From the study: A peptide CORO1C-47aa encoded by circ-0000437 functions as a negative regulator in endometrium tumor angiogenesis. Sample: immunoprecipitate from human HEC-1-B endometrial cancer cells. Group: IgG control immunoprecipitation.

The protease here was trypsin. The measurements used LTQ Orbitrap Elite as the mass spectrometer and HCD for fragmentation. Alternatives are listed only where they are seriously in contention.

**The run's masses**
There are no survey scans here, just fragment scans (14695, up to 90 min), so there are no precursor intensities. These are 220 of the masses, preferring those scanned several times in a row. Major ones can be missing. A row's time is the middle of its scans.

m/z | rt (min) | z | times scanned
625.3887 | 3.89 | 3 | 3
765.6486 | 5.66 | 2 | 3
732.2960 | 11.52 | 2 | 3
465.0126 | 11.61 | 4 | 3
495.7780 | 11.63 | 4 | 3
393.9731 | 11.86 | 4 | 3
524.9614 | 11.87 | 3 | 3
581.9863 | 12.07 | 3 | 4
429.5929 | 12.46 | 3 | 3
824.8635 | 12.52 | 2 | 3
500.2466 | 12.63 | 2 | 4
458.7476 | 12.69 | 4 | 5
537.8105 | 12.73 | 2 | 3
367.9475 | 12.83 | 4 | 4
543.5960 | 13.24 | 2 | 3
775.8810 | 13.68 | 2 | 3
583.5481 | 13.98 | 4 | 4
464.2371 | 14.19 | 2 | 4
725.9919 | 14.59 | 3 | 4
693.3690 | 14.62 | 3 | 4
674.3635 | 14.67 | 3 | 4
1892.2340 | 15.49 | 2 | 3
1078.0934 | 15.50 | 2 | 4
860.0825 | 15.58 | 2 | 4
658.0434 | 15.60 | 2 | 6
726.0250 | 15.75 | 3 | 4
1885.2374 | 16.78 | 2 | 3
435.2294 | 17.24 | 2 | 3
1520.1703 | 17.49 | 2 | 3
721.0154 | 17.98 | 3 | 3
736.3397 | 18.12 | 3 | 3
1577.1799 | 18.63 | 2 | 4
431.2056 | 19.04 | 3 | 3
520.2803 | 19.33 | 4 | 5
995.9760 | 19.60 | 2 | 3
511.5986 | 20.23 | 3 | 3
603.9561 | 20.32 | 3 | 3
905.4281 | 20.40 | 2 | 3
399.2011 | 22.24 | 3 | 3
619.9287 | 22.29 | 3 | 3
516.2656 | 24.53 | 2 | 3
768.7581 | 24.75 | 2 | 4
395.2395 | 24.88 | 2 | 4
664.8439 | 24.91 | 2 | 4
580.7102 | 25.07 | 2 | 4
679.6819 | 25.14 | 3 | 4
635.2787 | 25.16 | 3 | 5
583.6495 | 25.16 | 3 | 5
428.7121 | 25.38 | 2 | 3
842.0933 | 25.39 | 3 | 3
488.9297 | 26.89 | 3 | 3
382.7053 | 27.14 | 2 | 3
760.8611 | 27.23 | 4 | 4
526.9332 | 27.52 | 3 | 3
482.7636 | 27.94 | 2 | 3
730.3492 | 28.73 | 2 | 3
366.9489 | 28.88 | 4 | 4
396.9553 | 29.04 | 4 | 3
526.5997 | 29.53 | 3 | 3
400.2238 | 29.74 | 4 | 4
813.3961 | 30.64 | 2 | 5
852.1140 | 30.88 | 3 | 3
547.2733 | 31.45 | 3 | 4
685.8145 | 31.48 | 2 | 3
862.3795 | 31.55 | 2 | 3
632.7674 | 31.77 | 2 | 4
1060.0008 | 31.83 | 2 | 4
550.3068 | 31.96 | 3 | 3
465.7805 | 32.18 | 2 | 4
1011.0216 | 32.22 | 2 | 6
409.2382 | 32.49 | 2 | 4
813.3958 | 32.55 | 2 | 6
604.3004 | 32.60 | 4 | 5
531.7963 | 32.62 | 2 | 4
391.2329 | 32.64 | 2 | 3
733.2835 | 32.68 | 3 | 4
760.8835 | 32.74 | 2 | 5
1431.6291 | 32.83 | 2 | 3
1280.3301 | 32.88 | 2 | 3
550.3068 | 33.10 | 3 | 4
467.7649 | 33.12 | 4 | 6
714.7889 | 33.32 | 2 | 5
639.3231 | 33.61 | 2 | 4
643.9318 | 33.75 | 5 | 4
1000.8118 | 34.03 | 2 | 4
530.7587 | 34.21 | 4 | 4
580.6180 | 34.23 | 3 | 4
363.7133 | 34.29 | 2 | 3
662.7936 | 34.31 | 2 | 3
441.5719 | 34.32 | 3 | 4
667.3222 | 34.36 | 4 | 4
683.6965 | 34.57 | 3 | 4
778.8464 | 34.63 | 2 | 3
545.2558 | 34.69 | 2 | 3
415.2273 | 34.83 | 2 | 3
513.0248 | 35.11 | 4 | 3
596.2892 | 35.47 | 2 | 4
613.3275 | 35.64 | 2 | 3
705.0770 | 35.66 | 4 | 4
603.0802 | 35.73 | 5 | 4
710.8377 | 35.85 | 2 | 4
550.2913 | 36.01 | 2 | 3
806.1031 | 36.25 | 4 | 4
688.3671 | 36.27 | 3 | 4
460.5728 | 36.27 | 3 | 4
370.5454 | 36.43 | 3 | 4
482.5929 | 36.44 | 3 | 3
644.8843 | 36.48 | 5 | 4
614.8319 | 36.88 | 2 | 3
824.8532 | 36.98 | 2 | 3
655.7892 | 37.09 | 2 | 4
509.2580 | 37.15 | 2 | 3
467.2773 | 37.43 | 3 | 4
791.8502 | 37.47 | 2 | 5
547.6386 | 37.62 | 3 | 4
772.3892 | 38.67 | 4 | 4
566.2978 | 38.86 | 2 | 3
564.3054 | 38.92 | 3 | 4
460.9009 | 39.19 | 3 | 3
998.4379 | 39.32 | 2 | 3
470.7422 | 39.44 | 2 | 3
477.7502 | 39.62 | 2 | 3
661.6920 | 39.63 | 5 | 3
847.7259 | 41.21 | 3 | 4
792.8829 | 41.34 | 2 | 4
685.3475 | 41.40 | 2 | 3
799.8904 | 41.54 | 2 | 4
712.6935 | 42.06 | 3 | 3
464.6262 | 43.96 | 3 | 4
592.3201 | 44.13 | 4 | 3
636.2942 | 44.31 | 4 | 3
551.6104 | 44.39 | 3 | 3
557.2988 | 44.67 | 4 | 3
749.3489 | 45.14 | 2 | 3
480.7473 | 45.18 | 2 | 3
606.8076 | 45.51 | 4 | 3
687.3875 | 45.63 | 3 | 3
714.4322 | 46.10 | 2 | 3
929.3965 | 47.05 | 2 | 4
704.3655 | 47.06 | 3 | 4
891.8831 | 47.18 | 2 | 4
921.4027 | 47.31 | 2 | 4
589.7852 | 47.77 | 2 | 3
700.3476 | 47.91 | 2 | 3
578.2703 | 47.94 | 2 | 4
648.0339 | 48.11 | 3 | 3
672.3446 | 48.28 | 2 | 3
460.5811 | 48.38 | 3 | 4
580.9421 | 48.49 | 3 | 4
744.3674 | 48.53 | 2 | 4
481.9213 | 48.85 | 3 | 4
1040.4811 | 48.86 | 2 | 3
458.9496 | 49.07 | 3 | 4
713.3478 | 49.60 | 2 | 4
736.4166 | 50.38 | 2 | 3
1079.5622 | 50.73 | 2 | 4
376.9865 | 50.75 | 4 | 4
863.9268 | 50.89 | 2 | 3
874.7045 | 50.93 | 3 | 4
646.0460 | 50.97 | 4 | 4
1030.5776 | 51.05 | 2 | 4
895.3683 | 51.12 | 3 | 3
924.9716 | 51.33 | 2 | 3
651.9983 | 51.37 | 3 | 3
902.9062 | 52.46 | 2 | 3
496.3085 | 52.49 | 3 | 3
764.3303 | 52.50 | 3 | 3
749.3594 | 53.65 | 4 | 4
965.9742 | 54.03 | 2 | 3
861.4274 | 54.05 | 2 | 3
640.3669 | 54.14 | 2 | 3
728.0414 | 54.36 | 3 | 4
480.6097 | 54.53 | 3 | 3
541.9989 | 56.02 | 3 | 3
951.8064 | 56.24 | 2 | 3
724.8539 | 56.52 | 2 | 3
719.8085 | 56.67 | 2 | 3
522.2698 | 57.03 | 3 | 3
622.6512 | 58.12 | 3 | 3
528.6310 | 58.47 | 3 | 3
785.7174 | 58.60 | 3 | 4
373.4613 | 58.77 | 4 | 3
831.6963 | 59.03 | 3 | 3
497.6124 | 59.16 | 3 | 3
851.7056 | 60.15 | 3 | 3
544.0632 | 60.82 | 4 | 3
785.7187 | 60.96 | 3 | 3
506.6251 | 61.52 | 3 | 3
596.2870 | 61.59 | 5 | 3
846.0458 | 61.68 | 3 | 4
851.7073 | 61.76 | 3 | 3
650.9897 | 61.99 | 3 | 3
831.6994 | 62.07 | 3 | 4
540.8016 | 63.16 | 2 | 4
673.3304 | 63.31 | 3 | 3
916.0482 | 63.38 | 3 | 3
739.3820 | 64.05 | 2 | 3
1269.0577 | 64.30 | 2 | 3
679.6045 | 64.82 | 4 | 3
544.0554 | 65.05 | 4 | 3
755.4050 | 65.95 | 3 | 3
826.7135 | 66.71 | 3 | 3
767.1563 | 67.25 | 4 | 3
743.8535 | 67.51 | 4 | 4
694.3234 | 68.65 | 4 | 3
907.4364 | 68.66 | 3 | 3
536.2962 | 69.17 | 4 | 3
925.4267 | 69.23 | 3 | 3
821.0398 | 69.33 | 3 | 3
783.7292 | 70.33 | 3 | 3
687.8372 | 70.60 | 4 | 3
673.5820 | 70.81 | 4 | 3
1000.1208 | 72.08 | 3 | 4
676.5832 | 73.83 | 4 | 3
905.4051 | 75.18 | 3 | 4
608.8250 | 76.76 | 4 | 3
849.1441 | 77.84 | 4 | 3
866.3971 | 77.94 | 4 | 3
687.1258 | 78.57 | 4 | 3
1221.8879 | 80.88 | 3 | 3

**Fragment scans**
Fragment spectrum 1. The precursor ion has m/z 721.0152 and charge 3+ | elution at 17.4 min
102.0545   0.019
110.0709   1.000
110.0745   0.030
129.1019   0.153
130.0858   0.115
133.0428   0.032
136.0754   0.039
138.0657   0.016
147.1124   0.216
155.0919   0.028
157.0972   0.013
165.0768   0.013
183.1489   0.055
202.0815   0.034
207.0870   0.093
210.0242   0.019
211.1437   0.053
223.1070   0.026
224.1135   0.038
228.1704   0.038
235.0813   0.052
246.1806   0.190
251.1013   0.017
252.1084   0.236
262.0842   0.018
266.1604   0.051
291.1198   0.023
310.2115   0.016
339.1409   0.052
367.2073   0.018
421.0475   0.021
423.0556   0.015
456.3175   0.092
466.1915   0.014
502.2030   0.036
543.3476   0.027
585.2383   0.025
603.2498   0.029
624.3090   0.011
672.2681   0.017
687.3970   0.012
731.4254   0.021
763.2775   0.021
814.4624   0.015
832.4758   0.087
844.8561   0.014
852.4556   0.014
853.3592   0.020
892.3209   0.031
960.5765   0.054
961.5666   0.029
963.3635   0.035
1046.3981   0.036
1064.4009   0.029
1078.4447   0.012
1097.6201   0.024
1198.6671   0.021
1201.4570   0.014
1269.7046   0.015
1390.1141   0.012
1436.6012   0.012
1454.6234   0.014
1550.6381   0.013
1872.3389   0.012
Proposed peptide: HNSYTC(cam)EATHKTSTSPIVK [0.99]
Assignments: 110.0709 is immonium H, 252.1084 is b2, 147.1124 is y1, 246.1806 is y2, 129.1019 is y1-H2O, 130.0858 is y1-NH3, 456.3175 is y4, 832.4758 is y8, 183.1489 is PI-CO internal, 960.5765 is y9, 211.1437 is PI internal, 339.1409 is b3, 235.0813 is b2-NH3, 266.1604 is HK internal, 136.0754 is immonium Y, 228.1704 is y2-H2O, 224.1135 is a2, 1046.3981 is b9-H2O, 502.2030 is b4, 963.3635 is b8, 202.0815 is NS internal, 133.0428 is immonium C(cam), 892.3209 is b7, 603.2498 is b5, 1064.4009 is b9, 543.3476 is y5, 223.1070 is SY-CO internal, 585.2383 is b5-H2O, 1097.6201 is y10, 731.4254 is y7, 1198.6671 is y11, 763.2775 is b6, 853.3592 is b15++, 102.0545 is immonium E, 262.0842 is TC(cam) internal, 367.2073 is THK internal, 251.1013 is SY internal, 310.2115 is PIV internal, 814.4624 is y8-H2O, 1269.7046 is y12, 1201.4570 is b10, 844.8561 is b15-NH3++, 466.1915 is NSYT internal

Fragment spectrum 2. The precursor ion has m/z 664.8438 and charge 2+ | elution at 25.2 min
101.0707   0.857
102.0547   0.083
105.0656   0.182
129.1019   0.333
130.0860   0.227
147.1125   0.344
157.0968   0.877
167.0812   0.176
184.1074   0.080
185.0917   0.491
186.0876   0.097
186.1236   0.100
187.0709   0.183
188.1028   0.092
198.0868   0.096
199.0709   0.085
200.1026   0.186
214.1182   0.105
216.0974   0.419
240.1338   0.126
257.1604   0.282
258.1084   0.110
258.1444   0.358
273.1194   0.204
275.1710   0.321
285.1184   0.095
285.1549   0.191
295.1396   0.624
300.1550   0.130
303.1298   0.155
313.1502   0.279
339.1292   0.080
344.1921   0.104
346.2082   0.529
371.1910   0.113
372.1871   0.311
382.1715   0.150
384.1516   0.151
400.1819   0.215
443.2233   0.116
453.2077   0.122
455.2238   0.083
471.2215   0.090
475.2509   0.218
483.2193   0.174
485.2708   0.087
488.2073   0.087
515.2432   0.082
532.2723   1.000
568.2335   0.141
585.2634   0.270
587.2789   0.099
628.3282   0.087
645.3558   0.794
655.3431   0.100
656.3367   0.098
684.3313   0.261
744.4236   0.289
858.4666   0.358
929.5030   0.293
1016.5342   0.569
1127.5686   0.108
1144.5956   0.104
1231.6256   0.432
Proposed peptide: PSQSANVLGEAQK [0.99]
Source protein: Immunoglobulin G-binding protein A (spa, P38507, Staphylococcus aureus), a common contaminant
Assignments: 532.2723 is y5, 157.0968 is a2, 101.0707 is immonium Q, 645.3558 is y6, 295.1396 is b3-H2O, 1016.5342 is y10, 346.2082 is y3, 185.0917 is b2, 1231.6256 is y12, 216.0974 is SQ internal, 858.4666 is y8, 258.1444 is y2-NH3, 147.1125 is y1, 129.1019 is y1-H2O, 275.1710 is y2, 372.1871 is a4, 929.5030 is y9, 744.4236 is y7, 257.1604 is y2-H2O, 313.1502 is b3, 585.2634 is b6, 684.3313 is b7, 130.0860 is y1-NH3, 475.2509 is y4, 400.1819 is b4, 273.1194 is SAN internal, 285.1549 is a3, 200.1026 is AQ internal, 187.0709 is GE internal, 167.0812 is b2-H2O, 303.1298 is SQS internal, 382.1715 is b4-H2O, 568.2335 is b6-NH3, 300.1550 is LGE internal, 453.2077 is b5-H2O, 443.2233 is a5, 371.1910 is LGEA internal, 258.1084 is GEA internal, 1127.5686 is y11-NH3, 214.1182 is NV internal, 1144.5956 is y11, 186.1236 is NV-CO internal, 656.3367 is a7, 186.0876 is AN internal, 198.0868 is SQ-H2O internal, 285.1184 is SQS-H2O internal, 188.1028 is SQ-CO internal, 471.2215 is b5, 628.3282 is y6-NH3, 102.0547 is immonium E, 515.2432 is y5-NH3

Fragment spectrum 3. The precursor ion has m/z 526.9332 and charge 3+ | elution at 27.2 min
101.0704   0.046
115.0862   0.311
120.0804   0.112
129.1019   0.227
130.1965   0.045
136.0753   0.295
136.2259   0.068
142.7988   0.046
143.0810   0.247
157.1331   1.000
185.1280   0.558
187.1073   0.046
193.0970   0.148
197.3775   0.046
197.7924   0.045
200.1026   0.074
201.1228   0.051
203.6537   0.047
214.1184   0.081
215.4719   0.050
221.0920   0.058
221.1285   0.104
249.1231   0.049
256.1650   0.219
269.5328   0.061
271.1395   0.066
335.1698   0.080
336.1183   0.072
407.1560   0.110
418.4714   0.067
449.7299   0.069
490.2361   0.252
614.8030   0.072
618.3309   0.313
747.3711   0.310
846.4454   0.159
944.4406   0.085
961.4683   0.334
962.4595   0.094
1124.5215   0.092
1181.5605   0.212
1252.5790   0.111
Proposed peptide: ALAAAGYDVEKNNSR [0.99]
Source protein: Histone H1.4 (H1-4, P10412) (or a close relative)
Assignments: 157.1331 is a2, 185.1280 is b2, 961.4683 is b10, 618.3309 is b7, 115.0862 is AA-CO internal, 747.3711 is y6, 136.0753 is immonium Y, 490.2361 is y4, 143.0810 is AA internal, 256.1650 is b3, 1181.5605 is y10, 846.4454 is y7, 193.0970 is GY-CO internal, 1252.5790 is y11, 407.1560 is AGYD internal, 1124.5215 is y9, 944.4406 is y8-NH3, 214.1184 is AAA internal, 200.1026 is AAG internal, 336.1183 is GYD internal, 271.1395 is AAAG internal, 221.0920 is GY internal

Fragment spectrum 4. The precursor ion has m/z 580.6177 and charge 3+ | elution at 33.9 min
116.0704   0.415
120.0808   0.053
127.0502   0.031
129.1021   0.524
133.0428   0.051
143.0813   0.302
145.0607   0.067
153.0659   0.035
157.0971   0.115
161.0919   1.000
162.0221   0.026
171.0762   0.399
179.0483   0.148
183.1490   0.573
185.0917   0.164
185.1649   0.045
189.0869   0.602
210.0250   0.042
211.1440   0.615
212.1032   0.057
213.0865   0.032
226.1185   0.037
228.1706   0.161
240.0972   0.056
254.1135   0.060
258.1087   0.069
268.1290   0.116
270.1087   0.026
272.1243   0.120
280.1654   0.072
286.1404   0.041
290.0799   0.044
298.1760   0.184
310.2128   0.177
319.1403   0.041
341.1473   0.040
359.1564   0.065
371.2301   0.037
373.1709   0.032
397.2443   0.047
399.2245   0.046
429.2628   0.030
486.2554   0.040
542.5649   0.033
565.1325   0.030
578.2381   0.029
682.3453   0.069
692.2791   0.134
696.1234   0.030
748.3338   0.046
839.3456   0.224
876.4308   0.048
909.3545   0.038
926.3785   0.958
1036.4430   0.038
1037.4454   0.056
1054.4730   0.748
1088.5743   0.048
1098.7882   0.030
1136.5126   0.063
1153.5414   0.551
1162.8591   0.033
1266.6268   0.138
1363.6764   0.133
Proposed peptide: TSTSPIVKSFNRNEC(cam) [0.99]
Assignments: 161.0919 is a2, 926.3785 is y7, 1054.4730 is y8, 211.1440 is PI internal, 189.0869 is b2, 183.1490 is PI-CO internal, 1153.5414 is y9, 171.0762 is b2-H2O, 839.3456 is y6, 298.1760 is SPI internal, 310.2128 is PIV internal, 185.0917 is SP internal, 228.1706 is VK internal, 179.0483 is y1, 1266.6268 is y10, 692.2791 is y5, 1363.6764 is y11, 272.1243 is b3-H2O, 268.1290 is TSP-H2O internal, 157.0971 is SP-CO internal, 280.1654 is SPI-H2O internal, 682.3453 is y11++, 359.1564 is b4-H2O, 1136.5126 is y9-NH3, 1037.4454 is y8-NH3, 120.0808 is immonium F, 133.0428 is immonium C(cam), 397.2443 is SPIV internal, 399.2245 is b8-NH3++, 290.0799 is y2-H2O, 286.1404 is TSP internal, 909.3545 is y7-NH3, 373.1709 is STSP internal, 578.2381 is y4

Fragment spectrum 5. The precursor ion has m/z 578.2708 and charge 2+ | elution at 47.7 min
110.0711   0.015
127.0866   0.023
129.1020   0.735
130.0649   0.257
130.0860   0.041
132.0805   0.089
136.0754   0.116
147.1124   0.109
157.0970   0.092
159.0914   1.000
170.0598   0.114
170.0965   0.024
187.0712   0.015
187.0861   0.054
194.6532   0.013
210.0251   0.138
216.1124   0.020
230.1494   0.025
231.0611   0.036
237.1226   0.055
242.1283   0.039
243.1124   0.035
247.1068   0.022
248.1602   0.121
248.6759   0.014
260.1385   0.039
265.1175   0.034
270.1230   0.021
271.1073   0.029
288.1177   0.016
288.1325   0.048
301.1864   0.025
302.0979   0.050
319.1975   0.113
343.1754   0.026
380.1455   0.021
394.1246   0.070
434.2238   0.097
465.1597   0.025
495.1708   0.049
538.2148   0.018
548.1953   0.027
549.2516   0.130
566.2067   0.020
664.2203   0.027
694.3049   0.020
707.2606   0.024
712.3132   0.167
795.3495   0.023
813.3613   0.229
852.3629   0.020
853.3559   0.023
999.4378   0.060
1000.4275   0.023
Proposed peptide: GVWTYDDATK [0.99]
Source protein: Immunoglobulin G-binding protein G (spg, P06654, Streptococcus sp.), a common contaminant
Assignments: 159.0914 is immonium W, 129.1020 is a2, 813.3613 is y7, 712.3132 is y6, 549.2516 is y5, 248.1602 is y2, 136.0754 is immonium Y, 319.1975 is y3, 147.1124 is y1, 434.2238 is y4, 157.0970 is b2, 394.1246 is YDD internal, 999.4378 is y8, 237.1226 is TY-CO internal, 302.0979 is DDA internal, 495.1708 is TYDD internal, 288.1325 is WT internal, 130.0860 is y1-NH3, 260.1385 is WT-CO internal, 231.0611 is DD internal, 265.1175 is TY internal, 343.1754 is b3, 465.1597 is YDDA internal, 230.1494 is y2-H2O, 301.1864 is y3-H2O, 795.3495 is y7-H2O, 247.1068 is TY-H2O internal, 270.1230 is WT-H2O internal, 380.1455 is TYD internal, 694.3049 is y6-H2O, 288.1177 is DAT internal, 187.0712 is DA internal

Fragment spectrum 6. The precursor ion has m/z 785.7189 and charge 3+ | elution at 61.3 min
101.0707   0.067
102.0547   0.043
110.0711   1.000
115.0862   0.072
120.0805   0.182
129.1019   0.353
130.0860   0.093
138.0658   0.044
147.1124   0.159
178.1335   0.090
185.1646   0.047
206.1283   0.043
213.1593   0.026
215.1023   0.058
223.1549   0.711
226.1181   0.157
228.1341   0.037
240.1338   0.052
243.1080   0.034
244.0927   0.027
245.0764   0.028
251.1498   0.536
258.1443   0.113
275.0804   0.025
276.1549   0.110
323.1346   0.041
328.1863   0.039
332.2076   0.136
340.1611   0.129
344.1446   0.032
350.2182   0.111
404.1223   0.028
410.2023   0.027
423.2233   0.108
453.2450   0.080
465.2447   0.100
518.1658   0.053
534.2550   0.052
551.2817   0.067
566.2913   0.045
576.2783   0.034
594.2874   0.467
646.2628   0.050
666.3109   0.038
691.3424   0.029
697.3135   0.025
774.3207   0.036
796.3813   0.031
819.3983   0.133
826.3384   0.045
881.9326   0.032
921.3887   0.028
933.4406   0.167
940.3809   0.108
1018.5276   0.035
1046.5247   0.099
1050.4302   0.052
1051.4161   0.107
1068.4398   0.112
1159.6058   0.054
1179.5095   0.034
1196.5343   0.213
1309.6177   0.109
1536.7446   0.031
Proposed peptide: HLVDEPQNLIKQNC(cam)DQFEK [0.99]
Source protein: Albumin (ALB, P02769, Bos taurus), a common contaminant
Assignments: 110.0711 is immonium H, 223.1549 is a2, 251.1498 is b2, 594.2874 is b5, 129.1019 is y1-H2O, 1196.5343 is y9, 120.0805 is immonium F, 933.4406 is b8, 147.1124 is y1, 226.1181 is PQ internal, 332.2076 is b3-H2O, 819.3983 is b7, 340.1611 is PQN internal, 258.1443 is y2-H2O, 1068.4398 is y8, 350.2182 is b3, 276.1549 is y2, 1309.6177 is y10, 940.3809 is y7, 423.2233 is y3, 1051.4161 is y8-NH3, 465.2447 is b4, 1046.5247 is b9, 130.0860 is y1-NH3, 453.2450 is PQNL internal, 101.0707 is immonium Q, 551.2817 is y4, 215.1023 is VD internal, 1159.6058 is b10, 518.1658 is QNC(cam)D internal, 534.2550 is y4-NH3, 1050.4302 is y8-H2O, 185.1646 is LV-CO internal, 826.3384 is y6, 566.2913 is a5, 102.0547 is immonium E, 328.1863 is LVD internal, 666.3109 is y5, 228.1341 is NL internal, 1018.5276 is a9, 243.1080 is QN internal, 1179.5095 is y9-NH3, 576.2783 is b5-H2O, 344.1446 is VDE internal, 1536.7446 is y12, 691.3424 is b6, 245.0764 is DE internal, 404.1223 is C(cam)DQ internal, 410.2023 is b7++, 244.0927 is DQ internal, 213.1593 is LV internal, 275.0804 is NC(cam) internal

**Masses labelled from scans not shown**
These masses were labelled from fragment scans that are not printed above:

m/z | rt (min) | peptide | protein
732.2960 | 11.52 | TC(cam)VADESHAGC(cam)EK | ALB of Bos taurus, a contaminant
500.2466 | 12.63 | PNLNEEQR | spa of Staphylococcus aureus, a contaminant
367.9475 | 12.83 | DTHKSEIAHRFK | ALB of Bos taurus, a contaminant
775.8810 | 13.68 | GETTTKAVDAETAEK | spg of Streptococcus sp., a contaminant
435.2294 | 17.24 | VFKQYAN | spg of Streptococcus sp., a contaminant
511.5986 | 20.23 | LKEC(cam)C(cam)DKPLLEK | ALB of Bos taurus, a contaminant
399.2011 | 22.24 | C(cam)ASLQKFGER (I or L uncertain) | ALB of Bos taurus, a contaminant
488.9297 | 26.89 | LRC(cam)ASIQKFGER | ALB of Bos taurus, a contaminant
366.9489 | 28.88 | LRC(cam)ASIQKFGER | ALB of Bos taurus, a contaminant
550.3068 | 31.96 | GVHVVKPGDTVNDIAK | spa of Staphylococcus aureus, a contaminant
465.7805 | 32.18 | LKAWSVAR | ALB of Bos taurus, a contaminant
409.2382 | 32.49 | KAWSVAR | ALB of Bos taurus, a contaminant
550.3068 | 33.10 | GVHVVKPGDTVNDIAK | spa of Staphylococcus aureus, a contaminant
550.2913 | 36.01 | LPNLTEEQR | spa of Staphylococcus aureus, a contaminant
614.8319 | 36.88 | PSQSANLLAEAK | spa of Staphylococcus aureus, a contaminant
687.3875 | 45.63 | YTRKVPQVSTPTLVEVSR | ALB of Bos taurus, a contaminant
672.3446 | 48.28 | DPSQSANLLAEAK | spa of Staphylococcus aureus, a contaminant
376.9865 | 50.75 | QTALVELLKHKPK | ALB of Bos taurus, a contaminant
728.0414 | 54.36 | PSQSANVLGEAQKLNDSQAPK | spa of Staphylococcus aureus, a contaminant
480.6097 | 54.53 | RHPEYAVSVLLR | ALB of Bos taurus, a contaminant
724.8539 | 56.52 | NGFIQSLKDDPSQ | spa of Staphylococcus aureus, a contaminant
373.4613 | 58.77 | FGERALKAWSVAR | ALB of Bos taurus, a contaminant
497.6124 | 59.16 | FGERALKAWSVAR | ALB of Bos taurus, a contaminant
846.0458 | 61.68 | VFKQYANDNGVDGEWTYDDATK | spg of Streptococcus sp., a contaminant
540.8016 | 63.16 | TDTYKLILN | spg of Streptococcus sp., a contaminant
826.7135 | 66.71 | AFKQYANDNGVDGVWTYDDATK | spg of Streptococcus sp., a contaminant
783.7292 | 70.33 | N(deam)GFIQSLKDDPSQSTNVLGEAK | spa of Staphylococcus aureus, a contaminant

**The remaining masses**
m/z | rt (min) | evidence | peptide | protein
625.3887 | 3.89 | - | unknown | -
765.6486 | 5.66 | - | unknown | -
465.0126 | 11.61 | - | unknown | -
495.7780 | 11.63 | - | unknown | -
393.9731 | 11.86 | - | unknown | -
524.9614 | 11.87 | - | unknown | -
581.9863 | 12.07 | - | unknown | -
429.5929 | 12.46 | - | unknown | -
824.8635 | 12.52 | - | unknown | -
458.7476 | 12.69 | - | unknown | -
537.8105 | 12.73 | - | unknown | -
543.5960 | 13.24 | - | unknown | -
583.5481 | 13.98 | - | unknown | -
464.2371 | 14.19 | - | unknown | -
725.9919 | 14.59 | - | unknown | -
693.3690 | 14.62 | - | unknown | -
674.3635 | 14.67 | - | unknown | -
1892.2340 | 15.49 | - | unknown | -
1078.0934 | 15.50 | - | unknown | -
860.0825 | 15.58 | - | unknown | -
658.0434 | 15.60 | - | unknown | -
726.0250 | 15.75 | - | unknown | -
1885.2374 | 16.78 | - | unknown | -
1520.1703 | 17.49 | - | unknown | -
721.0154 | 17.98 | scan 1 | HNSYTC(cam)EATHKTSTSPIVK | -
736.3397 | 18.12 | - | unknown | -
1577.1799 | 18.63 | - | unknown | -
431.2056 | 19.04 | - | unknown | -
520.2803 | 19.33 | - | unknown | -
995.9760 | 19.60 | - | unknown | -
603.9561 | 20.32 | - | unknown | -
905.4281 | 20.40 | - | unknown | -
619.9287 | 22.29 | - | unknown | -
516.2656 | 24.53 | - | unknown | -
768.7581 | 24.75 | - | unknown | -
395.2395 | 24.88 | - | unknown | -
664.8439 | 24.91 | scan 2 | PSQSANVLGEAQK | spa of Staphylococcus aureus, a contaminant
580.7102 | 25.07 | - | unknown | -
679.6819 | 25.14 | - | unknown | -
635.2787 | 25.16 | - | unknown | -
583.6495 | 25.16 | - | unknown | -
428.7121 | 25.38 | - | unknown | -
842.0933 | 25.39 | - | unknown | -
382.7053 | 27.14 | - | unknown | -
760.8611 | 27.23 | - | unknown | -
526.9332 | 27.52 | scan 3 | ALAAAGYDVEKNNSR | H1-4 (or a close relative)
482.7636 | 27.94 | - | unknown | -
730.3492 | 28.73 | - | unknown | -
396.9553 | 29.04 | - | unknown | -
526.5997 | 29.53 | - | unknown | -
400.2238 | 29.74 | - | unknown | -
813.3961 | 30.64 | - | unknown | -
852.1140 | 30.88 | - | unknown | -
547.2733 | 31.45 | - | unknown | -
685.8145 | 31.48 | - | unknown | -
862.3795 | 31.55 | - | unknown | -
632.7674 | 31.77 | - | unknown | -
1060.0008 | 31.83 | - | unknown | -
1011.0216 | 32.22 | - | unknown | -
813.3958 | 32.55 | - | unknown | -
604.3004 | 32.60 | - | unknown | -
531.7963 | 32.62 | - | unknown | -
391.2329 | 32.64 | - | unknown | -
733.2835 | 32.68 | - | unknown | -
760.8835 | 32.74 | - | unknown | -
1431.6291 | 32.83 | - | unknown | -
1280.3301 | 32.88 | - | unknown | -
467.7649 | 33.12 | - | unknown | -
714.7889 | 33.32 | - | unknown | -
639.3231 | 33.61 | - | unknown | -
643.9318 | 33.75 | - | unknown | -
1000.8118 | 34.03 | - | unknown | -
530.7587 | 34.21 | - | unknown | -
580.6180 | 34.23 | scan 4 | TSTSPIVKSFNRNEC(cam) | -
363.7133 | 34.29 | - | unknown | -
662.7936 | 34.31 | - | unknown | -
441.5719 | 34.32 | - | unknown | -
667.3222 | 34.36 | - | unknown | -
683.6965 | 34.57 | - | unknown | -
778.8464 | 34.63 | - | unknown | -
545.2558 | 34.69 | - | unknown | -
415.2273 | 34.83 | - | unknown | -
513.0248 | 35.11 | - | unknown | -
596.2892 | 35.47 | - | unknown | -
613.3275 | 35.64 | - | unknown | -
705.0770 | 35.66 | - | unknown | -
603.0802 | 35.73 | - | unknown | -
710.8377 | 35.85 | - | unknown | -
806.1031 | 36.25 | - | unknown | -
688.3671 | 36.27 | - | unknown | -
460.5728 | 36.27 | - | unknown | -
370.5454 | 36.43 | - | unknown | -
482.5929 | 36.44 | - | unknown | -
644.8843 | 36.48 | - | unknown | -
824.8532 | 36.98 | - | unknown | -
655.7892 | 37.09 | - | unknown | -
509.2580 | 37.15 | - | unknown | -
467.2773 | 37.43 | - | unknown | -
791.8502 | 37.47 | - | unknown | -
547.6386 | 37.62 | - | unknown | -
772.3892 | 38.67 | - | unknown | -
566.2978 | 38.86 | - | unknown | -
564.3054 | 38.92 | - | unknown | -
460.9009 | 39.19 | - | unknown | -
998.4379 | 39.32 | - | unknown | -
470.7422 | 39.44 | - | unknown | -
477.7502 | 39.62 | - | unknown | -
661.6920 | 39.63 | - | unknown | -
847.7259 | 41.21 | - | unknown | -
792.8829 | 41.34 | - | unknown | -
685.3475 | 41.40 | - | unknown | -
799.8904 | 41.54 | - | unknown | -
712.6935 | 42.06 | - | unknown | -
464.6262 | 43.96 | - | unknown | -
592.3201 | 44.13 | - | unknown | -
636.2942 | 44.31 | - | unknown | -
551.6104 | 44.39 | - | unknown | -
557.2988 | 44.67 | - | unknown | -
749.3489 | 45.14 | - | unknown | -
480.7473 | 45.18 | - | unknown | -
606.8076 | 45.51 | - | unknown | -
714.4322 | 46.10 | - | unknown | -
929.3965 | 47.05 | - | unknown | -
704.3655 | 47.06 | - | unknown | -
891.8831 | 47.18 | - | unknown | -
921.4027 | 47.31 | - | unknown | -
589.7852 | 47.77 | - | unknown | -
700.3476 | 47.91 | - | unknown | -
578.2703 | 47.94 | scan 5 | GVWTYDDATK | spg of Streptococcus sp., a contaminant
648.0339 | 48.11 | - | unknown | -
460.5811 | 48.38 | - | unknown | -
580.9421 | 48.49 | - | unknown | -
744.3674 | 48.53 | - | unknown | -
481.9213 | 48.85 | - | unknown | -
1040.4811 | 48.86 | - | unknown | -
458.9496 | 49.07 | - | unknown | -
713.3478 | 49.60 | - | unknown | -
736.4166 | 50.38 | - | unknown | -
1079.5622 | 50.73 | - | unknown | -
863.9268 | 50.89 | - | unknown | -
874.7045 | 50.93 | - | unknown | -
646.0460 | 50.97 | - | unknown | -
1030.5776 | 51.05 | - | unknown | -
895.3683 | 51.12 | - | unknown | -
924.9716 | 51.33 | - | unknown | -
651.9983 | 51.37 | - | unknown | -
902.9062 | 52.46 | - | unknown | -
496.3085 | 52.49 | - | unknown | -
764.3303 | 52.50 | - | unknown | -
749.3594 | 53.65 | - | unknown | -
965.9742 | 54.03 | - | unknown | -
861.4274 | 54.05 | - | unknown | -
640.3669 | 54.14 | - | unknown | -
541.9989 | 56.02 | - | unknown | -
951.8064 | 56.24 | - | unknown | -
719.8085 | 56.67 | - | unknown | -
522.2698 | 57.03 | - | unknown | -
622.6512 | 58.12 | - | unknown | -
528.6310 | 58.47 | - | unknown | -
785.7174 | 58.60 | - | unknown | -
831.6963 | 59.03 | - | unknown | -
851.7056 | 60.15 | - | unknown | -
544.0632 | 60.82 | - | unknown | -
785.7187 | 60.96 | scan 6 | HLVDEPQNLIKQNC(cam)DQFEK | ALB of Bos taurus, a contaminant
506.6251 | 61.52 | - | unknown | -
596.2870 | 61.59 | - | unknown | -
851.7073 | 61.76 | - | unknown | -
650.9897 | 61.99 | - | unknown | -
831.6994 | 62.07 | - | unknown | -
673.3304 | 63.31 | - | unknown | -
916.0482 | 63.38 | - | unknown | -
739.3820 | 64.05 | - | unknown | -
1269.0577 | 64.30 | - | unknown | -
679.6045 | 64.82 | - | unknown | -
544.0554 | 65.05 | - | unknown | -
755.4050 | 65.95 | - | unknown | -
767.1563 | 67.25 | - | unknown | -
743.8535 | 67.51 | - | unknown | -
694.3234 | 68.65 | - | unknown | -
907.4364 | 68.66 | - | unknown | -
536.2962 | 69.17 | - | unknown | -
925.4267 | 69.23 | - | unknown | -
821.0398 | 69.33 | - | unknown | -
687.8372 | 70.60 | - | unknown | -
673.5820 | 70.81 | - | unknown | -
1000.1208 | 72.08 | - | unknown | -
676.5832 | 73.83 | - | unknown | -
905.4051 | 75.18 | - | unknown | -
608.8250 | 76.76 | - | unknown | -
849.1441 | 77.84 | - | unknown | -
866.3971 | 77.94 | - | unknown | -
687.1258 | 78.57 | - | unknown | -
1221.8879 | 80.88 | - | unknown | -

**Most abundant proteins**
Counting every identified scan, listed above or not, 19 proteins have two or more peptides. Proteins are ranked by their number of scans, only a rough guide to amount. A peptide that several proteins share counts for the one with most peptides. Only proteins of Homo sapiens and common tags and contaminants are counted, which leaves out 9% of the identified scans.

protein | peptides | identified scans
Albumin (ALB, P02769, Bos taurus), a common contaminant | 132 | 375
Immunoglobulin G-binding protein G (spg, P06654, Streptococcus sp.), a common contaminant | 78 | 249
Immunoglobulin G-binding protein A (spa, P38507, Staphylococcus aureus), a common contaminant | 90 | 228
Trypsin (P00761, Sus scrofa), a common contaminant | 24 | 47
Progranulin (GRN, P28799) | 14 | 27
Stress-70 protein, mitochondrial (HSPA9, P38646) | 5 | 6
Histone H1.4 (H1-4, P10412) (or a close relative) | 4 | 5
Keratin, type II cytoskeletal 5 (KRT5, P13647), a common contaminant | 3 | 5
Keratin, type I cytoskeletal 19 (KRT19, P08727) | 4 | 4
Keratin, type II cytoskeletal 2 epidermal (KRT2, P35908), a common contaminant | 4 | 4
Keratin, type II cytoskeletal 1 (KRT1, P04264), a common contaminant | 4 | 4
Annexin A1 (ANXA1, P04083) | 2 | 4
Serpin B3 (SERPINB3, P29508) | 3 | 3
Prothymosin alpha (PTMA, P06454) | 3 | 3
Keratin, type II cytoskeletal 6A (KRT6A, P02538) (or a close relative), a common contaminant | 2 | 2
Serine/arginine-rich splicing factor 2 (SRSF2, Q01130) (or a close relative) | 2 | 2
Tropomyosin alpha-4 chain (TPM4, P67936) (or a close relative) | 2 | 2
Small ribosomal subunit protein eS28 (RPS28, P62857) | 2 | 2
Transthyretin (TTR, O46375, Bos taurus), a common contaminant | 2 | 2